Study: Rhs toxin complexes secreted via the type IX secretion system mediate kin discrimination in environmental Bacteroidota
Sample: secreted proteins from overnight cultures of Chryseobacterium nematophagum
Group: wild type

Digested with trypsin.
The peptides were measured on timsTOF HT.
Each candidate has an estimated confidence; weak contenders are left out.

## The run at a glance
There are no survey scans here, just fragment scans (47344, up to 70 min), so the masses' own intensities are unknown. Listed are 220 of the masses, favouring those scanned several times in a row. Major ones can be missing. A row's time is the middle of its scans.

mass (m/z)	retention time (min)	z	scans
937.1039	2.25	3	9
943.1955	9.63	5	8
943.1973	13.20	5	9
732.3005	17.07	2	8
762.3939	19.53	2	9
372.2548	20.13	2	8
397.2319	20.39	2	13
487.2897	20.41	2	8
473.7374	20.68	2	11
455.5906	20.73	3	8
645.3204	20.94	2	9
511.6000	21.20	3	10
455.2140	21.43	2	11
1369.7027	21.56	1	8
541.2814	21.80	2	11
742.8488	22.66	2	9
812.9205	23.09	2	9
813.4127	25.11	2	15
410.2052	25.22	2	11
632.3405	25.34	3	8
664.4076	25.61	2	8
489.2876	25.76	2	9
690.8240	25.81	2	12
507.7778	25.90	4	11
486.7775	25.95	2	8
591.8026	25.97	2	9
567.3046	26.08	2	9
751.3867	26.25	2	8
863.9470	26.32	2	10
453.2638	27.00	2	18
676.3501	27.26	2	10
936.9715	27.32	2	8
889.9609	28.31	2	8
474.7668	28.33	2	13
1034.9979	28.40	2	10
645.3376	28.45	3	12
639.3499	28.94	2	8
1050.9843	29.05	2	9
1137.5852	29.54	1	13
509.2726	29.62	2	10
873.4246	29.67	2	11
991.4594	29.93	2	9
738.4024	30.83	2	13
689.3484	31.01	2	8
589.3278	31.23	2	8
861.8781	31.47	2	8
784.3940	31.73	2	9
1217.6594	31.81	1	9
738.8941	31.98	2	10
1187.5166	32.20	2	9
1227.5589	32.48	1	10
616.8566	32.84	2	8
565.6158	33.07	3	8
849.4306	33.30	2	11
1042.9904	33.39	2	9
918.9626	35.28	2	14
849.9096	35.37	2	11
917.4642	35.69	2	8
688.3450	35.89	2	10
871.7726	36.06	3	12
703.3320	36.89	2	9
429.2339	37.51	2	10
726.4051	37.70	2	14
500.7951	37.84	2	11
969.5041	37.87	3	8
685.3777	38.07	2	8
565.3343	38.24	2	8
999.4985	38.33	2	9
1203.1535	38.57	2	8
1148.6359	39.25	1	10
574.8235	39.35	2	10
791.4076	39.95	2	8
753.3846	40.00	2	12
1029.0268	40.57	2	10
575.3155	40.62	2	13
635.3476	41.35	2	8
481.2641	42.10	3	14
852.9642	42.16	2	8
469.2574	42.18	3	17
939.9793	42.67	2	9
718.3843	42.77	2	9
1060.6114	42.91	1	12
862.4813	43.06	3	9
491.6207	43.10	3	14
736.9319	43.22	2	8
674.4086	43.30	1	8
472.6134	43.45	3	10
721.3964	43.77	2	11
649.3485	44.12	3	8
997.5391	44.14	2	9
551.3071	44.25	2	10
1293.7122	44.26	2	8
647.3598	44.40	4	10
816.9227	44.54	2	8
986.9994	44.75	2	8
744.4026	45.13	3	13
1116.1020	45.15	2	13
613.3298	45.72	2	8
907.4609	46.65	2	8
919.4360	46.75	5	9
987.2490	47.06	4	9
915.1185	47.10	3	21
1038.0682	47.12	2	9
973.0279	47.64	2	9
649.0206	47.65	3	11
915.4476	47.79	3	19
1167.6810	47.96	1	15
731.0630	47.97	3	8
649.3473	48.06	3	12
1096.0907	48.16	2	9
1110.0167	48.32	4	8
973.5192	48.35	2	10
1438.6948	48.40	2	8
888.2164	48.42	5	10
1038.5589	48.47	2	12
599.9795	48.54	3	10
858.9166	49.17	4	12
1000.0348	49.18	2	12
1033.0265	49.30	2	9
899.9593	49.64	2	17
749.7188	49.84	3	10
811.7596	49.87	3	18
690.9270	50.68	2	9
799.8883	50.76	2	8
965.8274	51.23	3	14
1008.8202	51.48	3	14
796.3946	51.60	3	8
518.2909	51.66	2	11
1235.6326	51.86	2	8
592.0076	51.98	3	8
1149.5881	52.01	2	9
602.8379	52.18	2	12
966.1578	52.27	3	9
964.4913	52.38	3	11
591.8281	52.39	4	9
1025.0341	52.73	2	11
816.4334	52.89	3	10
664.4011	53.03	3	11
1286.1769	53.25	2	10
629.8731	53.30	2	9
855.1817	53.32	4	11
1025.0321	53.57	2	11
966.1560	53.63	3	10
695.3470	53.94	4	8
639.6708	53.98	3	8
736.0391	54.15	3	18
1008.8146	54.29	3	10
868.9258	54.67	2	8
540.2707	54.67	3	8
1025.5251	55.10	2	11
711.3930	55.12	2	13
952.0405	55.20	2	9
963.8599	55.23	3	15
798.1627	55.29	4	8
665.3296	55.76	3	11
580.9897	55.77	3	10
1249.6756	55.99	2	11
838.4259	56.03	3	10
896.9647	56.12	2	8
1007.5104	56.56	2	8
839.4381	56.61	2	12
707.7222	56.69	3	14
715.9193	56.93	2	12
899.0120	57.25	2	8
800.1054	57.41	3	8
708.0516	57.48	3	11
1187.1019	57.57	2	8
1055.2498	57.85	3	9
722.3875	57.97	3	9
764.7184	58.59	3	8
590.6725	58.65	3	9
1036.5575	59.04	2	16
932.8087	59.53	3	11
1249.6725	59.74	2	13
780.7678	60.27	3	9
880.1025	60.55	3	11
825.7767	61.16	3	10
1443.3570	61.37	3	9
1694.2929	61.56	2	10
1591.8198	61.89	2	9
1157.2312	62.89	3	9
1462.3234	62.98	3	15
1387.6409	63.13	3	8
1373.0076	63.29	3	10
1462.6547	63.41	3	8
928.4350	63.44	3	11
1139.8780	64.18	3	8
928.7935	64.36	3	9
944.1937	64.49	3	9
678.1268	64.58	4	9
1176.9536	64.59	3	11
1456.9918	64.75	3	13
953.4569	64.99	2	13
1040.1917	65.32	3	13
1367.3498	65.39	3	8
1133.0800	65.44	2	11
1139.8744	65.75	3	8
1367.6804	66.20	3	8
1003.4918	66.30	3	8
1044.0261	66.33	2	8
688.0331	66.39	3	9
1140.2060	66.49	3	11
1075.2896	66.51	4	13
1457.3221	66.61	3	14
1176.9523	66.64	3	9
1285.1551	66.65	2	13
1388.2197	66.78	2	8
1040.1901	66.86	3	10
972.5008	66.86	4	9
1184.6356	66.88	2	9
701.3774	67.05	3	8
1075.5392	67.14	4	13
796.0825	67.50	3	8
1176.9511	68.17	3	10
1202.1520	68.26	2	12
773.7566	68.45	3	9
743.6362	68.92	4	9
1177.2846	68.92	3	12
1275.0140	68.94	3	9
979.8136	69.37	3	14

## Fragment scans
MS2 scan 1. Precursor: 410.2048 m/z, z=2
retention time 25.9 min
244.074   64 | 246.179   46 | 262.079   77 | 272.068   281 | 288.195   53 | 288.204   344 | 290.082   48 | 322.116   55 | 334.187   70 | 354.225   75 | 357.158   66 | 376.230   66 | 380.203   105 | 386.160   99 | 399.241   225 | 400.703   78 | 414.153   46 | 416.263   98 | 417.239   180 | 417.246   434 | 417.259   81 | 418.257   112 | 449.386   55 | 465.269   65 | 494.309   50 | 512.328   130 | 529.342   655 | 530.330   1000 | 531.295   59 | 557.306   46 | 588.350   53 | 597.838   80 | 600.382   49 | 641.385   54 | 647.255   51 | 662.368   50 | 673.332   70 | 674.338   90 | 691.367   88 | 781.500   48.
What it could be:
1. C(cam)EIGNVK, 90%
Fragment annotation: 246.179 [y2], 272.068 [b2-H2O], 290.082 [b2], 417.246 [y4], 530.330 [y5]

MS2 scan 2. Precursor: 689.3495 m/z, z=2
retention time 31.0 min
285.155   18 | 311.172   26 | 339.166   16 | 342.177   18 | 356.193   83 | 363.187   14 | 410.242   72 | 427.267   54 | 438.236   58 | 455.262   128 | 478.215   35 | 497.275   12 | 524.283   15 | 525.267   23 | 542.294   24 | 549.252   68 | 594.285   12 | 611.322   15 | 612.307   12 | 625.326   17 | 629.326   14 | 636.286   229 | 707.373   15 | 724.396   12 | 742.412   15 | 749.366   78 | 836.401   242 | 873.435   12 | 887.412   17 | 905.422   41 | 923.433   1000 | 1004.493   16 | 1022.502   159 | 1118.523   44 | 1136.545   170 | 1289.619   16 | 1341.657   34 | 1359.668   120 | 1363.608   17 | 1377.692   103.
What it could be:
1. AGLNVSSISADDTK, 99%
Protein: PorT family protein (D1632_11095, A0A3M7LBI4)
Fragment annotation: 285.155 [int GLN], 339.166 [b4-NH3], 356.193 [b4], 363.187 [y3], 427.267 [a5], 438.236 [b5-NH3], 455.262 [b5], 478.215 [y4], 524.283 [b6-H2O], 525.267 [b6-NH3], 542.294 [b6], 549.252 [y5], 611.322 [b7-H2O], 629.326 [b7], 636.286 [y6], 724.396 [b8-H2O], 742.412 [b8], 749.366 [y7], 836.401 [y8], 905.422 [y9-H2O], 923.433 [y9], 1004.493 [y10-H2O], 1022.502 [y10], 1136.545 [y11], 1289.619 [y13-NH3], 1377.692 [precursor]

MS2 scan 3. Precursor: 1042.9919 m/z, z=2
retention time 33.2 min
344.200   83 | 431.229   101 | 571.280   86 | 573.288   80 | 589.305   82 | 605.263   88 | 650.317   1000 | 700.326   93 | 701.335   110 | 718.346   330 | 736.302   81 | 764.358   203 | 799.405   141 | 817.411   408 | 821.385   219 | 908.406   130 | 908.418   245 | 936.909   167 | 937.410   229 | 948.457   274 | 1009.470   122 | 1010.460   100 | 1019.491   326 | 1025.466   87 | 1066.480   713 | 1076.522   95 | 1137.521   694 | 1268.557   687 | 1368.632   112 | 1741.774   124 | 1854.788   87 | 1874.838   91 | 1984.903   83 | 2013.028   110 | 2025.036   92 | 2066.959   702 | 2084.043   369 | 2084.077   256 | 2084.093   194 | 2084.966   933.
What it could be:
1. VIMSGTEVMAGTSGNPNYEK, 99%
Protein: Lipoprotein (D1632_13195, A0A3M7L8L6)
Fragment annotation: 344.200 [b3], 431.229 [b4], 589.305 [b6], 650.317 [y5], 700.326 [b7-H2O], 718.346 [b7], 764.358 [y6], 799.405 [b8-H2O], 817.411 [b8], 821.385 [y7], 908.406 [y8], 936.909 [y18++], 937.410 [y18++ iso1], 948.457 [b9], 1009.470 [y9], 1019.491 [b10], 1066.480 [y10], 1076.522 [b11], 1137.521 [y11], 1268.557 [y12], 1741.774 [y17], 1854.788 [y18-H2O], 2084.966 [precursor]

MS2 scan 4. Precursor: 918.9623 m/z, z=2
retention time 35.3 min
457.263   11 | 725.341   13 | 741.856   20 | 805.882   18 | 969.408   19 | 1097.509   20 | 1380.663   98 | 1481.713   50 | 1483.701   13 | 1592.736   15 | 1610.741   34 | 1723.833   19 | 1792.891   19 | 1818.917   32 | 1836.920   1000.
What it could be:
1. LIETPSVKDEMNGTFR, 90%
Protein: T9SS C-terminal target domain-containing protein (D1632_18005, A0A3M7L8A7)
Fragment annotation: 457.263 [b4], 725.341 [y6], 805.882 [y14++], 969.408 [y8], 1097.509 [y9], 1380.663 [y12], 1481.713 [y13], 1592.736 [y14-H2O], 1610.741 [y14], 1723.833 [y15], 1836.920 [precursor]

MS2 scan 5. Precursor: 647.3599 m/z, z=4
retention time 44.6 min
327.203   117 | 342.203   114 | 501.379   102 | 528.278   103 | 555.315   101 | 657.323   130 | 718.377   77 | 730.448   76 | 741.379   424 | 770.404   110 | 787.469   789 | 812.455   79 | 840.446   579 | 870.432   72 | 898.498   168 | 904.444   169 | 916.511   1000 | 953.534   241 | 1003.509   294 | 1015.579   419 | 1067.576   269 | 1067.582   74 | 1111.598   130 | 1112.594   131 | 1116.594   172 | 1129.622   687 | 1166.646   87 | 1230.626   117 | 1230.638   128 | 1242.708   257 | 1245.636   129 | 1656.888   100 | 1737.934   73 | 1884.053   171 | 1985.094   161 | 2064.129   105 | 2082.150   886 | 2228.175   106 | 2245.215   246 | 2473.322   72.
What it could be:
1. LDIYPTKVEGQ(deam)VINVEGNDKILK, 90%
2. LDIYPTKVEGQVINVEGNDKILK at M+1, 5%
A deamidated peptide is hard to tell from a heavier isotope of the unmodified one.
Protein: T9SS C-terminal target domain-containing protein (D1632_00030, A0A3M7LGI3)
Fragment annotation for the first candidate: 327.203 [int PTK], 342.203 [b3], 501.379 [y4], 555.315 [int PTKVE], 730.448 [y6], 787.469 [y7], 898.498 [y8-H2O], 916.511 [y8], 1015.579 [y9], 1112.594 [y10-NH3], 1116.594 [b10], 1129.622 [y10], 1242.708 [y11], 1245.636 [b11], 1656.888 [y15], 1737.934 [y16-H2O], 1884.053 [y17], 1985.094 [y18], 2064.129 [y19-H2O], 2082.150 [y19], 2228.175 [y20-NH3], 2245.215 [y20], 2473.322 [y22]

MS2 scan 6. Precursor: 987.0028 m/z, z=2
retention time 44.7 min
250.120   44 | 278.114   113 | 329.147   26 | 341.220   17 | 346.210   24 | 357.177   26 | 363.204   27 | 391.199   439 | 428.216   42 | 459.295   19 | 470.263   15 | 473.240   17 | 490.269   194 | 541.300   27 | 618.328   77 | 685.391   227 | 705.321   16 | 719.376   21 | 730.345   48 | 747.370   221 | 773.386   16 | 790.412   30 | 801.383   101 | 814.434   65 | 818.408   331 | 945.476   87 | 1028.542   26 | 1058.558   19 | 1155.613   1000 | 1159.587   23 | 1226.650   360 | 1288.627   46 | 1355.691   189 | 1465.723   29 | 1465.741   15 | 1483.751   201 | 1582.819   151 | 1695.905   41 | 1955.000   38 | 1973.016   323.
What it could be:
1. NYIVQEAPIMEPELQAK, 99%
Protein: T9SS C-terminal target domain-containing protein (D1632_16740, A0A3M7L8S5)
Fragment annotation: 250.120 [a2], 278.114 [b2], 329.147 [int QEA], 341.220 [int IVQ], 346.210 [y3], 357.177 [int VQE], 363.204 [a3], 391.199 [b3], 428.216 [int VQEA], 459.295 [y4], 470.263 [int IVQE], 473.240 [y8++], 490.269 [b4], 618.328 [b5], 685.391 [y6], 719.376 [a6], 730.345 [b6-NH3], 747.370 [b6], 790.412 [a7], 801.383 [b7-NH3], 814.434 [y7], 818.408 [b7], 945.476 [y8], 1028.542 [b9], 1058.558 [y9], 1155.613 [y10], 1159.587 [b10], 1226.650 [y11], 1288.627 [b11], 1355.691 [y12], 1465.741 [y13-H2O], 1483.751 [y13], 1582.819 [y14], 1695.905 [y15], 1973.016 [precursor]

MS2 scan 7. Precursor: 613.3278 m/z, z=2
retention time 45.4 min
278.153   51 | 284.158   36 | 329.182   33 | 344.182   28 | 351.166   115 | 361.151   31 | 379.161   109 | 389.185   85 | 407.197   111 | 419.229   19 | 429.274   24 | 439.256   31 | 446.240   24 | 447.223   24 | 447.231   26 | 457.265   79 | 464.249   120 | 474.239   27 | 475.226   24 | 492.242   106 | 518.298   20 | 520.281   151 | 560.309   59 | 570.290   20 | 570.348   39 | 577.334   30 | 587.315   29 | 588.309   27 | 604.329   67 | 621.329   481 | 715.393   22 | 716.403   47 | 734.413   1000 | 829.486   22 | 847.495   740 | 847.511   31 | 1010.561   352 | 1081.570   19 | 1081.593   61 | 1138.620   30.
What it could be:
1. SGAYLLTLEMK, 99%
Protein: T9SS C-terminal target domain-containing protein (D1632_13485, A0A3M7L789)
Fragment annotation: 278.153 [y2], 344.182 [int TLE], 351.166 [a4], 361.151 [b4-H2O], 379.161 [b4], 389.185 [y3-H2O], 407.197 [y3], 457.265 [int LTLE], 464.249 [a5], 474.239 [b5-H2O], 475.226 [int TLEM], 492.242 [b5], 520.281 [y4], 587.315 [b6-H2O], 604.329 [precursor-H2O++], 621.329 [y5], 716.403 [y6-H2O], 734.413 [y6], 829.486 [y7-H2O], 847.495 [y7], 1010.561 [y8], 1081.593 [y9], 1138.620 [y10]

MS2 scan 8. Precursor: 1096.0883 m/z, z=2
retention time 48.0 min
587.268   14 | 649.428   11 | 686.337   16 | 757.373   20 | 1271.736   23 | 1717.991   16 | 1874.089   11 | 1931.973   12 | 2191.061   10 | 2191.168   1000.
What it could be:
1. SDDGVLVAYPNPAKDYLIIK, 90%
Protein: T9SS C-terminal target domain-containing protein (D1632_06785, A0A3M7LBB1)
Fragment annotation: 587.268 [b6], 649.428 [y5], 686.337 [b7], 757.373 [b8], 1271.736 [y11], 1717.991 [y15], 1874.089 [y17], 1931.973 [b18], 2191.168 [precursor]

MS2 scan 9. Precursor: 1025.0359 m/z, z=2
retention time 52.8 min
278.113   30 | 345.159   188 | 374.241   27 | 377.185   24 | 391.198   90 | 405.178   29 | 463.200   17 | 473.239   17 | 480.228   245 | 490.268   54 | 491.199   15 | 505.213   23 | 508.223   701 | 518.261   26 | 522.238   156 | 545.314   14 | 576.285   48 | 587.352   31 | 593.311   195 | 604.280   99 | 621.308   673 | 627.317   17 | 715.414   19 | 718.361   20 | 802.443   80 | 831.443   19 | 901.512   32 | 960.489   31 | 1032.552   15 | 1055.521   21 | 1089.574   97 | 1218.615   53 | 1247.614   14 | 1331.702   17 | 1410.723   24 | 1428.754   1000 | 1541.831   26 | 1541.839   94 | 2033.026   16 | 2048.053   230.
What it could be:
1. MVNYIPIEGMVSQNVLNK, 99%
Protein: DUF4403 family protein (D1632_02545, A0A3M7LI18)
Fragment annotation: 278.113 [int NY], 345.159 [b3], 374.241 [y3], 377.185 [int VNY], 391.198 [int NYI], 480.228 [a4], 490.268 [int VNYI], 491.199 [b4-NH3], 508.223 [b4], 587.352 [y5], 593.311 [a5], 604.280 [b5-NH3], 621.308 [b5], 627.317 [int PIEGMV], 715.414 [y6], 718.361 [b6], 802.443 [y7], 831.443 [b7], 901.512 [y8], 960.489 [b8], 1032.552 [y9], 1089.574 [y10], 1218.615 [y11], 1247.614 [b11], 1331.702 [y12], 1428.754 [y13], 1541.839 [y14]

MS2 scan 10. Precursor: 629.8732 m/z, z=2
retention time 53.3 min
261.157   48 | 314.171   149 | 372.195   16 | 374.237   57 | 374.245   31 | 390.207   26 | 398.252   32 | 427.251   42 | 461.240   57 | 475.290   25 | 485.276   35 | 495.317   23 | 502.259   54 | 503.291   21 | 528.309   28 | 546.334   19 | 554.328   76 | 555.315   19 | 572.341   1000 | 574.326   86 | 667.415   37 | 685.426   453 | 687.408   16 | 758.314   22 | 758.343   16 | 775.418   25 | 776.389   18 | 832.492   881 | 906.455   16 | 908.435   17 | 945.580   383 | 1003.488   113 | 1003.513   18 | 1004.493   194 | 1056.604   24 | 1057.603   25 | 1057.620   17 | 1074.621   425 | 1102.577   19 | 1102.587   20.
What it could be:
1. AIEIFLPTLGGK, 99%
Protein: T9SS C-terminal target domain-containing protein (D1632_17430, A0A3M7L5T4)
Fragment annotation: 261.157 [y3], 314.171 [b3], 374.237 [y4], 374.245 [int IFL], 427.251 [b4], 475.290 [y5], 554.328 [y6-H2O], 555.315 [y6-NH3], 572.341 [y6], 574.326 [b5], 667.415 [y7-H2O], 685.426 [y7], 687.408 [b6], 832.492 [y8], 945.580 [y9], 1056.604 [y10-H2O], 1057.603 [y10-NH3], 1074.621 [y10]

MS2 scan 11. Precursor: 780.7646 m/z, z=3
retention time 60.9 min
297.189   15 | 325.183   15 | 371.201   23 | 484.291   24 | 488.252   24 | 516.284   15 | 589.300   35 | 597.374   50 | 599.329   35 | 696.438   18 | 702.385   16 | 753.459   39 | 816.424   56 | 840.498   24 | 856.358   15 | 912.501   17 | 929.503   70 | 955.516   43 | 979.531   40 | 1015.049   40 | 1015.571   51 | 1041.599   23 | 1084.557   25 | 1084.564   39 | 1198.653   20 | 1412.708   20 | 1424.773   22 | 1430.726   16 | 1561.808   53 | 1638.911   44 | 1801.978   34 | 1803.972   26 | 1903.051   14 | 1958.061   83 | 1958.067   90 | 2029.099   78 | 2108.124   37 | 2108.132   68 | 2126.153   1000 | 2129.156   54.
What it could be:
1. TLPAGVYTLNLLEDSGVIISHK, 99%
Protein: T9SS C-terminal target domain-containing protein (D1632_17980, A0A3M7L845)
Fragment annotation: 371.201 [y3], 484.291 [y4], 488.252 [int PAGVY], 589.300 [int PAGVYT], 597.374 [y5], 599.329 [y11++], 696.438 [y6], 702.385 [b7], 753.459 [y7], 840.498 [y8], 955.516 [y9], 979.531 [y18++], 1015.049 [y19++], 1084.564 [y10], 1424.773 [y13], 1638.911 [y15], 1801.978 [y16], 1958.061 [y18], 2029.099 [y19], 2108.132 [y20-H2O], 2126.153 [y20]

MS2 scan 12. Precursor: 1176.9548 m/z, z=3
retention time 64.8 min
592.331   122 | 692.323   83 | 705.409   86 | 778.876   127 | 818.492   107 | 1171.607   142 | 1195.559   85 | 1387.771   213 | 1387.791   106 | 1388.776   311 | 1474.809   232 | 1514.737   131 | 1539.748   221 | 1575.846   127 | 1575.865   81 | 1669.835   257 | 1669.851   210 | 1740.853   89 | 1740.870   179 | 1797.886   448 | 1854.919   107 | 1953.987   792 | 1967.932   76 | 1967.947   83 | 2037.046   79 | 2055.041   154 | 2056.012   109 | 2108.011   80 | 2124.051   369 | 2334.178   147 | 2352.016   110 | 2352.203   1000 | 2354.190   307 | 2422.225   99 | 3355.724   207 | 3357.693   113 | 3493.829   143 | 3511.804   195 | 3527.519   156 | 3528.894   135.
What it could be:
1. GVPPC(cam)NNSQLQFTLLANVTSPTVNSAILSATSVK, 90%
Protein: Uncharacterized protein (D1632_05035, A0A3M7LFH3)
Fragment annotation: 592.331 [y6], 705.409 [y7], 818.492 [y8], 1195.559 [b11], 1387.771 [y14], 1388.776 [y14 iso1], 1474.809 [y15], 1539.748 [b14-NH3], 1575.865 [y16], 1669.835 [b15], 1740.870 [b16], 1854.919 [b17], 1953.987 [b18], 2037.046 [b19-H2O], 2055.041 [b19], 2124.051 [b20-H2O], 2422.225 [b23-NH3], 3355.724 [y32-NH3]

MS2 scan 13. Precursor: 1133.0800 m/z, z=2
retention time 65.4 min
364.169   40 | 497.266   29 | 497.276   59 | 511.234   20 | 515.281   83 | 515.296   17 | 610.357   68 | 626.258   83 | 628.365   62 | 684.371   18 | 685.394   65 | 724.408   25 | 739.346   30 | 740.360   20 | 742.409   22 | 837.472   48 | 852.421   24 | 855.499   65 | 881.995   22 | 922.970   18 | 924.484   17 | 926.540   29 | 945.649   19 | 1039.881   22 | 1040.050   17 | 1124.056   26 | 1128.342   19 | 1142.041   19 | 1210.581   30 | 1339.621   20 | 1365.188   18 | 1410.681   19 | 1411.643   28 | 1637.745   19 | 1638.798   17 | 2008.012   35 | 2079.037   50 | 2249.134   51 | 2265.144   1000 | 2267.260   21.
What it could be:
1. SVAGSLIGGIAETQELLDFC(cam)GK, 99%
Protein: NAD(P)-dependent alcohol dehydrogenase (D1632_17115, A0A3M7L7U6)
Fragment annotation: 364.169 [y3], 497.276 [b6-H2O], 511.234 [y4], 515.281 [b6], 610.357 [b7-H2O], 626.258 [y5], 628.365 [b7], 685.394 [b8], 724.408 [b9-H2O], 739.346 [y6], 742.409 [b9], 837.472 [b10-H2O], 852.421 [y7], 855.499 [b10], 926.540 [b11], 1124.056 [precursor-H2O++], 1210.581 [y10], 1339.621 [y11], 1410.681 [y12], 2008.012 [y19], 2079.037 [y20], 2265.144 [precursor]

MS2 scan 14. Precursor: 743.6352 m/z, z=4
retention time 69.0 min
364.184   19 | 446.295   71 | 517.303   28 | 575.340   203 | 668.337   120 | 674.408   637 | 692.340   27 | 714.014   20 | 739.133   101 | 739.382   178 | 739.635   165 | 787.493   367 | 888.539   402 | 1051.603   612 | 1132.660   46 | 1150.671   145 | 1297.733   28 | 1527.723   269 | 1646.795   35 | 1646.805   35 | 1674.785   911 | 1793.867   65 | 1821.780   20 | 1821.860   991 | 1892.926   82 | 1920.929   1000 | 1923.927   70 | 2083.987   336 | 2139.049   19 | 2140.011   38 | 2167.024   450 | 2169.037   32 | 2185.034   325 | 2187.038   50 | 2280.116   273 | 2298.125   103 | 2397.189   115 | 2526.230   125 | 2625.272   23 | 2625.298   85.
What it could be:
1. VRPEADPYRPSDSGFFVYTLVEVISK, 90%
Protein: DUF4377 domain-containing protein (D1632_14285, A0A3M7L7L4)
Fragment annotation: 364.184 [int VYT], 446.295 [y4], 517.303 [y9-H2O++], 575.340 [y5], 668.337 [b6], 674.408 [y6], 692.340 [b12++], 739.133 [precursor-H2O++++], 739.382 [precursor-NH3++++], 739.635 [precursor-NH3++++ iso1], 787.493 [y7], 888.539 [y8], 1051.603 [y9], 1132.660 [y10-H2O], 1150.671 [y10], 1297.733 [y11], 1527.723 [b14], 1646.795 [a15], 1674.785 [b15], 1793.867 [a16], 1821.860 [b16], 1892.926 [a17], 1920.929 [b17], 2083.987 [b18], 2167.024 [b19-H2O], 2185.034 [b19], 2280.116 [b20-H2O], 2298.125 [b20], 2397.189 [b21], 2526.230 [b22], 2625.298 [b23]

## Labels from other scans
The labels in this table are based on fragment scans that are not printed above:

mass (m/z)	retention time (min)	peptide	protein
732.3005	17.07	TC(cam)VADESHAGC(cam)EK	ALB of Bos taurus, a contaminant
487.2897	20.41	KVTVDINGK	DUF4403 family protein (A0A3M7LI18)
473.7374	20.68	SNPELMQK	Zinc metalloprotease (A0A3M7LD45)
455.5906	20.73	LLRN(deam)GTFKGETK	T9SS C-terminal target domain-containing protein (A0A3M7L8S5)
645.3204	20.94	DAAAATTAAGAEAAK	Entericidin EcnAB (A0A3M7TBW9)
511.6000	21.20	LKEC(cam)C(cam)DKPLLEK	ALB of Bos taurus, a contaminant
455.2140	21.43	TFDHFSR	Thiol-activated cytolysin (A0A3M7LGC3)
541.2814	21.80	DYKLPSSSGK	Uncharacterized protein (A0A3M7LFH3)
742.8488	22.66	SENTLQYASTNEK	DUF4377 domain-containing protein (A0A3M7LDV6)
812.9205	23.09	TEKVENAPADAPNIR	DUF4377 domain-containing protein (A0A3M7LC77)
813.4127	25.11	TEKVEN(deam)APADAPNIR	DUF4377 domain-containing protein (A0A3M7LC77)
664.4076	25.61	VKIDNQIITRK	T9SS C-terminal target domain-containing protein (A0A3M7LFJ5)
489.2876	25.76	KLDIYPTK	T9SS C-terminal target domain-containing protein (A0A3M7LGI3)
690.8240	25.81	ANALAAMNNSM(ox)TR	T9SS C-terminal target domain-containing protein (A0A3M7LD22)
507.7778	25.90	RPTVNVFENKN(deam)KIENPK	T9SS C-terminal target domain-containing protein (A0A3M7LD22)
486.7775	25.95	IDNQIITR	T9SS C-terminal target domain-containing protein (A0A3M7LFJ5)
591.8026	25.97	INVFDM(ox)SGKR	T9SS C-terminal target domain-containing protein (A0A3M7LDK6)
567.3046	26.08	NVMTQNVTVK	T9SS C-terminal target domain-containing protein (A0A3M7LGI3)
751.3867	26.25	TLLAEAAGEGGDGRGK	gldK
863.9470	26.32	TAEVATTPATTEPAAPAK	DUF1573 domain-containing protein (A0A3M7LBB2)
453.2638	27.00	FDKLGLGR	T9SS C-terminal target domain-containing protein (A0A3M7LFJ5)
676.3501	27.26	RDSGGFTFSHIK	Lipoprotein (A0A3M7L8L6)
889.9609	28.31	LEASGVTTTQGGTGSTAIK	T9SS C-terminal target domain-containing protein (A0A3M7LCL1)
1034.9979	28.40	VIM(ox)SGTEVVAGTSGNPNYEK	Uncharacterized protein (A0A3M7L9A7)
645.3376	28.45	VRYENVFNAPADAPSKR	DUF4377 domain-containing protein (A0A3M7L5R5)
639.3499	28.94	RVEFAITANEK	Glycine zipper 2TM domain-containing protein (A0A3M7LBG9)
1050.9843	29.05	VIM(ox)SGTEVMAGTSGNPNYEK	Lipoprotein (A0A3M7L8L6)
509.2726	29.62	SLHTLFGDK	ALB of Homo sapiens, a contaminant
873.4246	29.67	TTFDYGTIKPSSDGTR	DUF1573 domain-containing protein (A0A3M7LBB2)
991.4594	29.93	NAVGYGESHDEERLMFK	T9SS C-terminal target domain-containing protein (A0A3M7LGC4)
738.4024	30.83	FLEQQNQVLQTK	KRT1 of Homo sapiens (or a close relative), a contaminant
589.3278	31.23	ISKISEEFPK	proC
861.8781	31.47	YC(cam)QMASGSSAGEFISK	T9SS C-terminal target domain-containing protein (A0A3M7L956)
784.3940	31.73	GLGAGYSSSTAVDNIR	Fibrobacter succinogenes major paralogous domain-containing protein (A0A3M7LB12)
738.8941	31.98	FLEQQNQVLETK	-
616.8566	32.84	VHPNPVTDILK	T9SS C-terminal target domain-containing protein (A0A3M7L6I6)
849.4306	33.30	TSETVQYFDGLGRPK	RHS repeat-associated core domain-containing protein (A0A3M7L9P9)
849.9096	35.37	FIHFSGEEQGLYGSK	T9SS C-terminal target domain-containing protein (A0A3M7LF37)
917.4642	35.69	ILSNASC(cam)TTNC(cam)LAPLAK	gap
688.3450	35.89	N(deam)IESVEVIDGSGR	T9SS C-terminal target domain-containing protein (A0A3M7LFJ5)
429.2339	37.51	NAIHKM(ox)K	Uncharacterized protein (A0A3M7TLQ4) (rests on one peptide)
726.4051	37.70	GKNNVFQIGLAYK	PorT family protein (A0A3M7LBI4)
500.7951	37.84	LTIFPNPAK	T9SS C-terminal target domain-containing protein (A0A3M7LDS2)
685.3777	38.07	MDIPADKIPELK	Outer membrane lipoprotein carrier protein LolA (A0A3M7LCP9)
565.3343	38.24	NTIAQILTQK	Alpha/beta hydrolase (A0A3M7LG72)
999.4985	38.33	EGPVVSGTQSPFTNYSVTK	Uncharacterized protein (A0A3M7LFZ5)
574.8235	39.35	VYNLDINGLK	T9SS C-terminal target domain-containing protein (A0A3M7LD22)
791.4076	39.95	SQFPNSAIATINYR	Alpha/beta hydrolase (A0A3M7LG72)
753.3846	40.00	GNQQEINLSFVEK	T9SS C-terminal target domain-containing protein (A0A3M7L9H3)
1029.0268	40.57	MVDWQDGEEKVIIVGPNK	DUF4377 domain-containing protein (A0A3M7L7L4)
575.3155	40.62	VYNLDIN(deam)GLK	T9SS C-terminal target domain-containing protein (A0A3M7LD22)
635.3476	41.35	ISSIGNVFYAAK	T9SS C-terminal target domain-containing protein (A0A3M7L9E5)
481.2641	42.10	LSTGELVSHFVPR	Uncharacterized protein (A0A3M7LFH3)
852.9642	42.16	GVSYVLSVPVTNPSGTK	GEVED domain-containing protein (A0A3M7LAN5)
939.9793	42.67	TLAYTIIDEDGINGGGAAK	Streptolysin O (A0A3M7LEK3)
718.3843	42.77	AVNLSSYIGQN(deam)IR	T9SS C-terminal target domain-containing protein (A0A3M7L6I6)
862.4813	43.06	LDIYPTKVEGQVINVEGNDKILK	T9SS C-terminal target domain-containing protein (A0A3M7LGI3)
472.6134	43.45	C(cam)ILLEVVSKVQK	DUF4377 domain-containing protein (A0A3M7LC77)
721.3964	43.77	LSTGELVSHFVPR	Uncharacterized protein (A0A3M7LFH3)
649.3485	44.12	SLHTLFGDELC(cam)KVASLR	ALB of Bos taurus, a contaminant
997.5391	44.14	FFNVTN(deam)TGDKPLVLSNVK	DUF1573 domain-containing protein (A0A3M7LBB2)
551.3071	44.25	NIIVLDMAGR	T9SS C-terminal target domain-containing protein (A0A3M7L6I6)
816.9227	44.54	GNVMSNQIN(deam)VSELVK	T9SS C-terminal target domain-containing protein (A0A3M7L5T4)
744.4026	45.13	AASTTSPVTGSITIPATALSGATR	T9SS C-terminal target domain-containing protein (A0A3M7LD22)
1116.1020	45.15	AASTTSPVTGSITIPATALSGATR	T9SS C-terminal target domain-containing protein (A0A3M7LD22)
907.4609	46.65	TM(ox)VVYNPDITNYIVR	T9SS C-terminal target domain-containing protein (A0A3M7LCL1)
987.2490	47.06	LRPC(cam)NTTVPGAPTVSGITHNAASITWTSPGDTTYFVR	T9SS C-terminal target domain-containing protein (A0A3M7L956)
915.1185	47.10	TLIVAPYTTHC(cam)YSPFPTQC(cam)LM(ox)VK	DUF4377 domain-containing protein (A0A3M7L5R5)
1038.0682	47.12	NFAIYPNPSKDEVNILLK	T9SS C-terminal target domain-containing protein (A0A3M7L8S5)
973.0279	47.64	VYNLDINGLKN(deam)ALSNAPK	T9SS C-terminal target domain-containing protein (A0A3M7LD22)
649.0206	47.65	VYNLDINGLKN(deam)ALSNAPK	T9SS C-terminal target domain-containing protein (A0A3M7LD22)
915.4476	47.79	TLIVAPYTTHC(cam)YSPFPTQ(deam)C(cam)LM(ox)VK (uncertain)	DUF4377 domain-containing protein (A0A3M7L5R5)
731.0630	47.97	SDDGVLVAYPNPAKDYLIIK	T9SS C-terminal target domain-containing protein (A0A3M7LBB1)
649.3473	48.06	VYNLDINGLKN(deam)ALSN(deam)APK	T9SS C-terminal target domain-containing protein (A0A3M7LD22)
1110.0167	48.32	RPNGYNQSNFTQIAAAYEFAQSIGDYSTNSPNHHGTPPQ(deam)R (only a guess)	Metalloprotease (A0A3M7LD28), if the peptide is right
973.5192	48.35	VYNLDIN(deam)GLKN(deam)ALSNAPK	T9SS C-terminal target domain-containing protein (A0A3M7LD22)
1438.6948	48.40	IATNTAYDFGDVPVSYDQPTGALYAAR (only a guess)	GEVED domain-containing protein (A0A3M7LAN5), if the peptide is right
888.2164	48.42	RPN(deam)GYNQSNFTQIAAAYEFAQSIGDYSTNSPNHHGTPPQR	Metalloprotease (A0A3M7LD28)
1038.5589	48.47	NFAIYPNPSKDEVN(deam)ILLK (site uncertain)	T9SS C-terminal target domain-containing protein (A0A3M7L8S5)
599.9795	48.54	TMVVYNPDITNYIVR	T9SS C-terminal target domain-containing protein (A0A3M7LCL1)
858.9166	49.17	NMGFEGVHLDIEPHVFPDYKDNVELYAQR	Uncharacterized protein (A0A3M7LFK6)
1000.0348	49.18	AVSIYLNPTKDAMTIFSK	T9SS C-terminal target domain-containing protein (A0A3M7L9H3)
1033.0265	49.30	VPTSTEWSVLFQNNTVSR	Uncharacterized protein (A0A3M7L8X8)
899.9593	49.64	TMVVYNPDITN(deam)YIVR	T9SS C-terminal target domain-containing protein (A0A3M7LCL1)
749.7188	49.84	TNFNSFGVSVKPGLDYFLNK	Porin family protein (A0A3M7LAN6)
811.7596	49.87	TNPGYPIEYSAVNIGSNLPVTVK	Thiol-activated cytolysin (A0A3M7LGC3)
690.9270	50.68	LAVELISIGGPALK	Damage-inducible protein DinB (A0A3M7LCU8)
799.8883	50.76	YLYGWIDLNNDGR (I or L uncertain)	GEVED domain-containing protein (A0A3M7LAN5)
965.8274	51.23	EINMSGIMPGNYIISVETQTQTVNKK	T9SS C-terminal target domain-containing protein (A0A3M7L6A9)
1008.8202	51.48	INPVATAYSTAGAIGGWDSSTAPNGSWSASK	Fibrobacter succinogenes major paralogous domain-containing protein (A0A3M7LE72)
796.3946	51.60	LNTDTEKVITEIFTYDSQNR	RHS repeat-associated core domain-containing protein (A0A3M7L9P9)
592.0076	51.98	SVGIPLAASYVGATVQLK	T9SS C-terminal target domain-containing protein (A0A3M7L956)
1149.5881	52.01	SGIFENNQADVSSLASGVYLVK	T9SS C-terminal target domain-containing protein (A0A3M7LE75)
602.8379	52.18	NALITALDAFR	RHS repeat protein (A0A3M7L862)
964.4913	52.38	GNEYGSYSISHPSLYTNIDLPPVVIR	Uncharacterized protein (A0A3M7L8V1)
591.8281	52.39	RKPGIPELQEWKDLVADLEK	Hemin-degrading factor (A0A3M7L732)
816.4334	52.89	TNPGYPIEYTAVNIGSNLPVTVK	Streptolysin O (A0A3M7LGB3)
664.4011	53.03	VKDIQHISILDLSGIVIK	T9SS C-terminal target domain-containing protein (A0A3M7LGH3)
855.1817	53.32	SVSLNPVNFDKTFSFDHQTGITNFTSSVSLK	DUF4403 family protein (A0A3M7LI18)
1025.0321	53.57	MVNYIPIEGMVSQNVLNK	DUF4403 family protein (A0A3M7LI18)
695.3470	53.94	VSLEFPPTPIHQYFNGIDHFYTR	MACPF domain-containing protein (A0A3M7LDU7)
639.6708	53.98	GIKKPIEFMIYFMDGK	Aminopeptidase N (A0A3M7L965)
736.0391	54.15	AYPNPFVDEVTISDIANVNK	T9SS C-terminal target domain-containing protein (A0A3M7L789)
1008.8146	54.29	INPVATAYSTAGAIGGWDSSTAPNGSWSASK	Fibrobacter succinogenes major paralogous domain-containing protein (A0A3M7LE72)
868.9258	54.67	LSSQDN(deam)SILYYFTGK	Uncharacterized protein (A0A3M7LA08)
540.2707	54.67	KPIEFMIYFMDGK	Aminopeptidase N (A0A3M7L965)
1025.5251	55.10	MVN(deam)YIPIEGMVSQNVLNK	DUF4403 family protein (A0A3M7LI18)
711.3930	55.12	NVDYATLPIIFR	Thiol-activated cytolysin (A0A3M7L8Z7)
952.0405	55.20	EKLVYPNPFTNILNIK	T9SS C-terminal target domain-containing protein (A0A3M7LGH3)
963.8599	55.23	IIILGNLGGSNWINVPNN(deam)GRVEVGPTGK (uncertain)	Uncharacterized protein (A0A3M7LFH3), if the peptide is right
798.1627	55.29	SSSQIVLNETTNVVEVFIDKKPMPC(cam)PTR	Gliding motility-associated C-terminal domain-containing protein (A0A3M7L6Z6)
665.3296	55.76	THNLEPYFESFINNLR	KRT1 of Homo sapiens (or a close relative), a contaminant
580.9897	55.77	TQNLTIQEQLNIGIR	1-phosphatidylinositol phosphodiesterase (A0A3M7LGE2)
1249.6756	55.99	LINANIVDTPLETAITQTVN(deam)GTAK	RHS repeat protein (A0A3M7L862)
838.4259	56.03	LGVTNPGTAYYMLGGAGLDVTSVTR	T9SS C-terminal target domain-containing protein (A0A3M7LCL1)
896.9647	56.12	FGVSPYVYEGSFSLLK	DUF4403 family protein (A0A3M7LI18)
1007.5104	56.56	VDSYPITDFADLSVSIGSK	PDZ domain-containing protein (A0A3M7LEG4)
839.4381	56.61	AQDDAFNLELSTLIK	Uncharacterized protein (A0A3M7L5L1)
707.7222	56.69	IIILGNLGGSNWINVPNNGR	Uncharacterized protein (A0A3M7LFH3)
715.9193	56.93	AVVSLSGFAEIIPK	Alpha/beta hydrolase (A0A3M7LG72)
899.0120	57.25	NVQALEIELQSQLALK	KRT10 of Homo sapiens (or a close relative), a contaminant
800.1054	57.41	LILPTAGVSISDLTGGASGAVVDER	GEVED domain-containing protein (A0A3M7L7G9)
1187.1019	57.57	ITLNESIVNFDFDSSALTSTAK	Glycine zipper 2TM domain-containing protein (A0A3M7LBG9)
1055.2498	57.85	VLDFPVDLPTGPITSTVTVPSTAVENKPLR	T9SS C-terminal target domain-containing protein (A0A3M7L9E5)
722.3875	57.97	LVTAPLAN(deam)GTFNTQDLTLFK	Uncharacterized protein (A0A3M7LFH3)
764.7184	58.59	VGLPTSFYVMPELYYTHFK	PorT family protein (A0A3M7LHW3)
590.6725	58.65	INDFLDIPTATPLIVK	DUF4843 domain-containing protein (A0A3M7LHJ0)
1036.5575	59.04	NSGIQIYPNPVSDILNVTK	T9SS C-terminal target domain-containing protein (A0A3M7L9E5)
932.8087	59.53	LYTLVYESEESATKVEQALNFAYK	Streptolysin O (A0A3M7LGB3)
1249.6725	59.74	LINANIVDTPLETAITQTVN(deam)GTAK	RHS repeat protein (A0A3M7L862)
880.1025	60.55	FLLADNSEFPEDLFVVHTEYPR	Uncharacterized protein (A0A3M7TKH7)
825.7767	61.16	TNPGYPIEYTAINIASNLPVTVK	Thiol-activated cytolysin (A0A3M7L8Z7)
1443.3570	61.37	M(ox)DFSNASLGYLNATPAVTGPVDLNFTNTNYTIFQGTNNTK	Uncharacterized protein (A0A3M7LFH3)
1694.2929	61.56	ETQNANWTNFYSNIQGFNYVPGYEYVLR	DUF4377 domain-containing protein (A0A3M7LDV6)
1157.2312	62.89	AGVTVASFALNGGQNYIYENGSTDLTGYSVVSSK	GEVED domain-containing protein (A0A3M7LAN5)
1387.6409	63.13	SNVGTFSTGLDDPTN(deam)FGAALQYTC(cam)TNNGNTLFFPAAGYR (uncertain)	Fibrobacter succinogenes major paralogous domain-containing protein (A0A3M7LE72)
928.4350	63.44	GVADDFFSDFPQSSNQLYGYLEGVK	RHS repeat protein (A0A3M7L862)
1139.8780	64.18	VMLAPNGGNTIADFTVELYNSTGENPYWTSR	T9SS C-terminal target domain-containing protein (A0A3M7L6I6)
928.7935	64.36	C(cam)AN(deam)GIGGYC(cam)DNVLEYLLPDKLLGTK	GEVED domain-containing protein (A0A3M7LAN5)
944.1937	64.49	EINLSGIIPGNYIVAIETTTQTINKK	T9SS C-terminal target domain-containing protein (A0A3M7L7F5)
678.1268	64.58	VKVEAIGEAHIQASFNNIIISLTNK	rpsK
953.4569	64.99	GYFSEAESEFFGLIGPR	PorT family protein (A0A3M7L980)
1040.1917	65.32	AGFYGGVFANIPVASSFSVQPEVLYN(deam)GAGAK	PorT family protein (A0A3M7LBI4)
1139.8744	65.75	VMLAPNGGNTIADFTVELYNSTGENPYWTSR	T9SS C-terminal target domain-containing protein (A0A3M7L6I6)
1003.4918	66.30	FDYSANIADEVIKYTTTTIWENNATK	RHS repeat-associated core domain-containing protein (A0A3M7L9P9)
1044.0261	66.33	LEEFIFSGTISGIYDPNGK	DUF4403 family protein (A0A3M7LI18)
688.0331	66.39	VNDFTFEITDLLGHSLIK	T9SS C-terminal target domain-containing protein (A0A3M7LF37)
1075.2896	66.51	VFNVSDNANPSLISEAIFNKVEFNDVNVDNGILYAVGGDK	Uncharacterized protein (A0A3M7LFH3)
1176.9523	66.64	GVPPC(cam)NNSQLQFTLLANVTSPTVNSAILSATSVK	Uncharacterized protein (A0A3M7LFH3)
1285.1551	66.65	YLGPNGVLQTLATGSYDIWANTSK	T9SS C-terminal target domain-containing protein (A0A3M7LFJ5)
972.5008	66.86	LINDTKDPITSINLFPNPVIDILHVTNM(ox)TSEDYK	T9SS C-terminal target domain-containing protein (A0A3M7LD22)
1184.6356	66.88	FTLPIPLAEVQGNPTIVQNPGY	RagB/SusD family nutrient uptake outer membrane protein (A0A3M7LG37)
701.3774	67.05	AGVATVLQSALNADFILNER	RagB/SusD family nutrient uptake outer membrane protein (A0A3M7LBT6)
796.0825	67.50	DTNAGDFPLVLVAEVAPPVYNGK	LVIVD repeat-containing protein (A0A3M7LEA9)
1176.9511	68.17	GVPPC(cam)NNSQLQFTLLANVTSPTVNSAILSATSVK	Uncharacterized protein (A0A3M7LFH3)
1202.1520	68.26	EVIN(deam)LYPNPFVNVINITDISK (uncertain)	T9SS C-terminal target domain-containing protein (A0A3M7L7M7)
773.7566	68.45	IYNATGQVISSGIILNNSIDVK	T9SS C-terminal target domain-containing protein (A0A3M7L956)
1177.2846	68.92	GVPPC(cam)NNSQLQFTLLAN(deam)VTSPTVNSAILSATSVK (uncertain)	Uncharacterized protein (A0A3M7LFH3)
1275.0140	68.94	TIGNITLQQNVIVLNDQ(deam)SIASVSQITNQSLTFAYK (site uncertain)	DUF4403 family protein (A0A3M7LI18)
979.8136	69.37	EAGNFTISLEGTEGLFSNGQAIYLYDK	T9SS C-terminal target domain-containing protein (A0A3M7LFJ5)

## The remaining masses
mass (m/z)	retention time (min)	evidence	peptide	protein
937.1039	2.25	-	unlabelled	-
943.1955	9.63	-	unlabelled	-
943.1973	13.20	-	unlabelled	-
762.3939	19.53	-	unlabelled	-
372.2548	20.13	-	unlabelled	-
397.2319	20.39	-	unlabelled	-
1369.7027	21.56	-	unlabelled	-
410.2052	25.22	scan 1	C(cam)EIGNVK	-
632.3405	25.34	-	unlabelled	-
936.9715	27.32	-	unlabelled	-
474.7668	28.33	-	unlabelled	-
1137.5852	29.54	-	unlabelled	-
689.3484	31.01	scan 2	AGLNVSSISADDTK	PorT family protein (A0A3M7LBI4)
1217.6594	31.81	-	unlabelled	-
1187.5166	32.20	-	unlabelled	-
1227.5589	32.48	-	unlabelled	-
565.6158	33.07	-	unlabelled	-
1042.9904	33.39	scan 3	VIMSGTEVMAGTSGNPNYEK	Lipoprotein (A0A3M7L8L6)
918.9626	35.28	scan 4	LIETPSVKDEMNGTFR	T9SS C-terminal target domain-containing protein (A0A3M7L8A7)
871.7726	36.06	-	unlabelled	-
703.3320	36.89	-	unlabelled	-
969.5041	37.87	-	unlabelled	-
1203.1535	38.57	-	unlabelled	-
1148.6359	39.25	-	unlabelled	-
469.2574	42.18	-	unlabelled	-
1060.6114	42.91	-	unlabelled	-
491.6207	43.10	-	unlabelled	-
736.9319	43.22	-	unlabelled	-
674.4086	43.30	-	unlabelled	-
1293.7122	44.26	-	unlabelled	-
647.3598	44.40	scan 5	LDIYPTKVEGQ(deam)VINVEGNDKILK	T9SS C-terminal target domain-containing protein (A0A3M7LGI3)
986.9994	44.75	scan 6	NYIVQEAPIMEPELQAK	T9SS C-terminal target domain-containing protein (A0A3M7L8S5)
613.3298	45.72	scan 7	SGAYLLTLEMK	T9SS C-terminal target domain-containing protein (A0A3M7L789)
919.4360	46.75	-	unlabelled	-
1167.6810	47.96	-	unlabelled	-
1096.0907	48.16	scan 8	SDDGVLVAYPNPAKDYLIIK	T9SS C-terminal target domain-containing protein (A0A3M7LBB1)
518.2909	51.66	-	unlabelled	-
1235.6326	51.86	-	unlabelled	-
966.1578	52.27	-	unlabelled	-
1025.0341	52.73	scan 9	MVNYIPIEGMVSQNVLNK	DUF4403 family protein (A0A3M7LI18)
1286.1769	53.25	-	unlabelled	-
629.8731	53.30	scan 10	AIEIFLPTLGGK	T9SS C-terminal target domain-containing protein (A0A3M7L5T4)
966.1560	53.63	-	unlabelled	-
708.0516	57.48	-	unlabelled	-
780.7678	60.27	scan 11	TLPAGVYTLNLLEDSGVIISHK	T9SS C-terminal target domain-containing protein (A0A3M7L845)
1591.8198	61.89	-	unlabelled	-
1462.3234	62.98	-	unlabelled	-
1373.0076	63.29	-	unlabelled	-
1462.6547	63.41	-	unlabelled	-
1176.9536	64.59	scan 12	GVPPC(cam)NNSQLQFTLLANVTSPTVNSAILSATSVK	Uncharacterized protein (A0A3M7LFH3)
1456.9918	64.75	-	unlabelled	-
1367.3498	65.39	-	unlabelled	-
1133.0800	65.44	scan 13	SVAGSLIGGIAETQELLDFC(cam)GK	NAD(P)-dependent alcohol dehydrogenase (A0A3M7L7U6)
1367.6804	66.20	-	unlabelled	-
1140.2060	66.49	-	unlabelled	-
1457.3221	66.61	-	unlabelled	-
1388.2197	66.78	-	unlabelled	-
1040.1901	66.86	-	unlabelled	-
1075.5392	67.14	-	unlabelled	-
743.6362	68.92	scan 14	VRPEADPYRPSDSGFFVYTLVEVISK	DUF4377 domain-containing protein (A0A3M7L7L4)

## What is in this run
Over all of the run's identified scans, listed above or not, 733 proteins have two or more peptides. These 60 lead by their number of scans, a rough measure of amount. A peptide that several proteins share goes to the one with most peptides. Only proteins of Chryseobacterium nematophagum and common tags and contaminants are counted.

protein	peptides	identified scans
T9SS C-terminal target domain-containing protein (D1632_04965, A0A3M7LFJ5)	86	3539
T9SS C-terminal target domain-containing protein (D1632_11050, A0A3M7LD22)	77	2232
Uncharacterized protein (D1632_05035, A0A3M7LFH3)	39	1679
T9SS C-terminal target domain-containing protein (D1632_04700, A0A3M7LCL1)	51	1633
DUF4377 domain-containing protein (D1632_09285, A0A3M7LDV6)	17	1553
T9SS C-terminal target domain-containing protein (D1632_00030, A0A3M7LGI3)	42	788
GEVED domain-containing protein (D1632_15945, A0A3M7LAN5)	55	714
DUF4377 domain-containing protein (D1632_13640, A0A3M7LC77)	16	653
RHS repeat-associated core domain-containing protein (D1632_15395, A0A3M7L9P9)	123	607
Elongation factor Tu (tuf, A0A3M7L765)	29	588
DUF4403 family protein (D1632_02545, A0A3M7LI18)	39	563
T9SS C-terminal target domain-containing protein (D1632_16740, A0A3M7L8S5)	57	560
1-phosphatidylinositol phosphodiesterase (D1632_04085, A0A3M7LGE2)	35	521
T9SS C-terminal target domain-containing protein (D1632_17425, A0A3M7L956)	36	505
DUF4377 domain-containing protein (D1632_17330, A0A3M7L5R5)	10	402
DUF4843 domain-containing protein (D1632_03605, A0A3M7LHJ0)	12	372
DUF1573 domain-containing protein (D1632_06425, A0A3M7LBB2)	18	338
RHS repeat protein (D1632_15390, A0A3M7L862)	76	335
T9SS C-terminal target domain-containing protein (D1632_13320, A0A3M7L755)	58	335
Uncharacterized protein (D1632_15940, A0A3M7LA08)	24	332
T9SS C-terminal target domain-containing protein (D1632_17685, A0A3M7L5X6)	21	322
Thiol-activated cytolysin (D1632_04110, A0A3M7LGC3)	33	319
Alpha/beta hydrolase (D1632_03905, A0A3M7LG72)	26	306
Streptolysin O (D1632_04105, A0A3M7LGB3)	43	300
Keratin, type I cytoskeletal 10 (KRT10, P13645, Homo sapiens), a common contaminant	38	296
T9SS C-terminal target domain-containing protein (D1632_11970, A0A3M7L6I6)	18	255
LVIVD repeat-containing protein (D1632_05215, A0A3M7LEA9)	19	253
Keratin, type II cytoskeletal 1 (KRT1, P04264, Homo sapiens), a common contaminant	49	247
Outer membrane lipoprotein carrier protein LolA (D1632_06185, A0A3M7LCP9)	30	227
T9SS C-terminal target domain-containing protein (D1632_13610, A0A3M7L9H3)	18	226
Uncharacterized protein (D1632_11715, A0A3M7L8K2)	48	219
GEVED domain-containing protein (D1632_14010, A0A3M7L7G9)	38	208
T9SS C-terminal target domain-containing protein (D1632_10965, A0A3M7LF37)	35	205
Right-handed parallel beta-helix repeat-containing protein (D1632_18045, A0A3M7L648)	22	188
T9SS C-terminal target domain-containing protein (D1632_13480, A0A3M7L7M7)	28	181
Uncharacterized protein (D1632_17050, A0A3M7L5L1)	20	175
T9SS C-terminal target domain-containing protein (D1632_17445, A0A3M7L9E5)	17	172
Uncharacterized protein (D1632_06705, A0A3M7L999)	10	170
Fibrobacter succinogenes major paralogous domain-containing protein (D1632_03365, A0A3M7LE72)	10	169
Chaperone protein DnaK (dnaK, A0A3M7LBM4)	44	168
MACPF domain-containing protein (D1632_02700, A0A3M7LDU7)	20	145
Uncharacterized protein (D1632_13200, A0A3M7L9A7)	23	144
PorT family protein (D1632_11095, A0A3M7LBI4)	16	143
T9SS C-terminal target domain-containing protein (D1632_17430, A0A3M7L5T4)	33	141
T9SS C-terminal target domain-containing protein (D1632_01235, A0A3M7LGC4)	38	140
Peptidase M12A domain-containing protein (D1632_10425, A0A3M7LB54)	37	140
Acyl carrier protein (acpP, A0A3M7TKA1)	3	140
T9SS C-terminal target domain-containing protein (D1632_13485, A0A3M7L789)	14	139
Uncharacterized protein (D1632_05015, A0A3M7LFK6)	10	135
T9SS C-terminal target domain-containing protein (D1632_04235, A0A3M7LEM2)	13	134
Zinc metalloprotease (D1632_04510, A0A3M7LD45)	16	131
DUF4377 domain-containing protein (D1632_14285, A0A3M7L7L4)	11	130
T9SS C-terminal target domain-containing protein (D1632_17690, A0A3M7L7F5)	16	128
Albumin (ALB, P02769, Bos taurus), a common contaminant	29	126
Type IX secretion system protein PorV domain-containing protein (D1631_08170, A0A3M7LDE2)	21	126
Lipoprotein (D1632_13195, A0A3M7L8L6)	22	118
T9SS C-terminal target domain-containing protein (D1632_17680, A0A3M7L6A9)	13	118
T9SS C-terminal target domain-containing protein (D1632_17435, A0A3M7L7U5)	30	117
Uncharacterized protein (D1632_14965, A0A3M7LBG2)	19	114
Teneurin-like YD-shell domain-containing protein (D1632_10710, A0A3M7LBY0)	46	113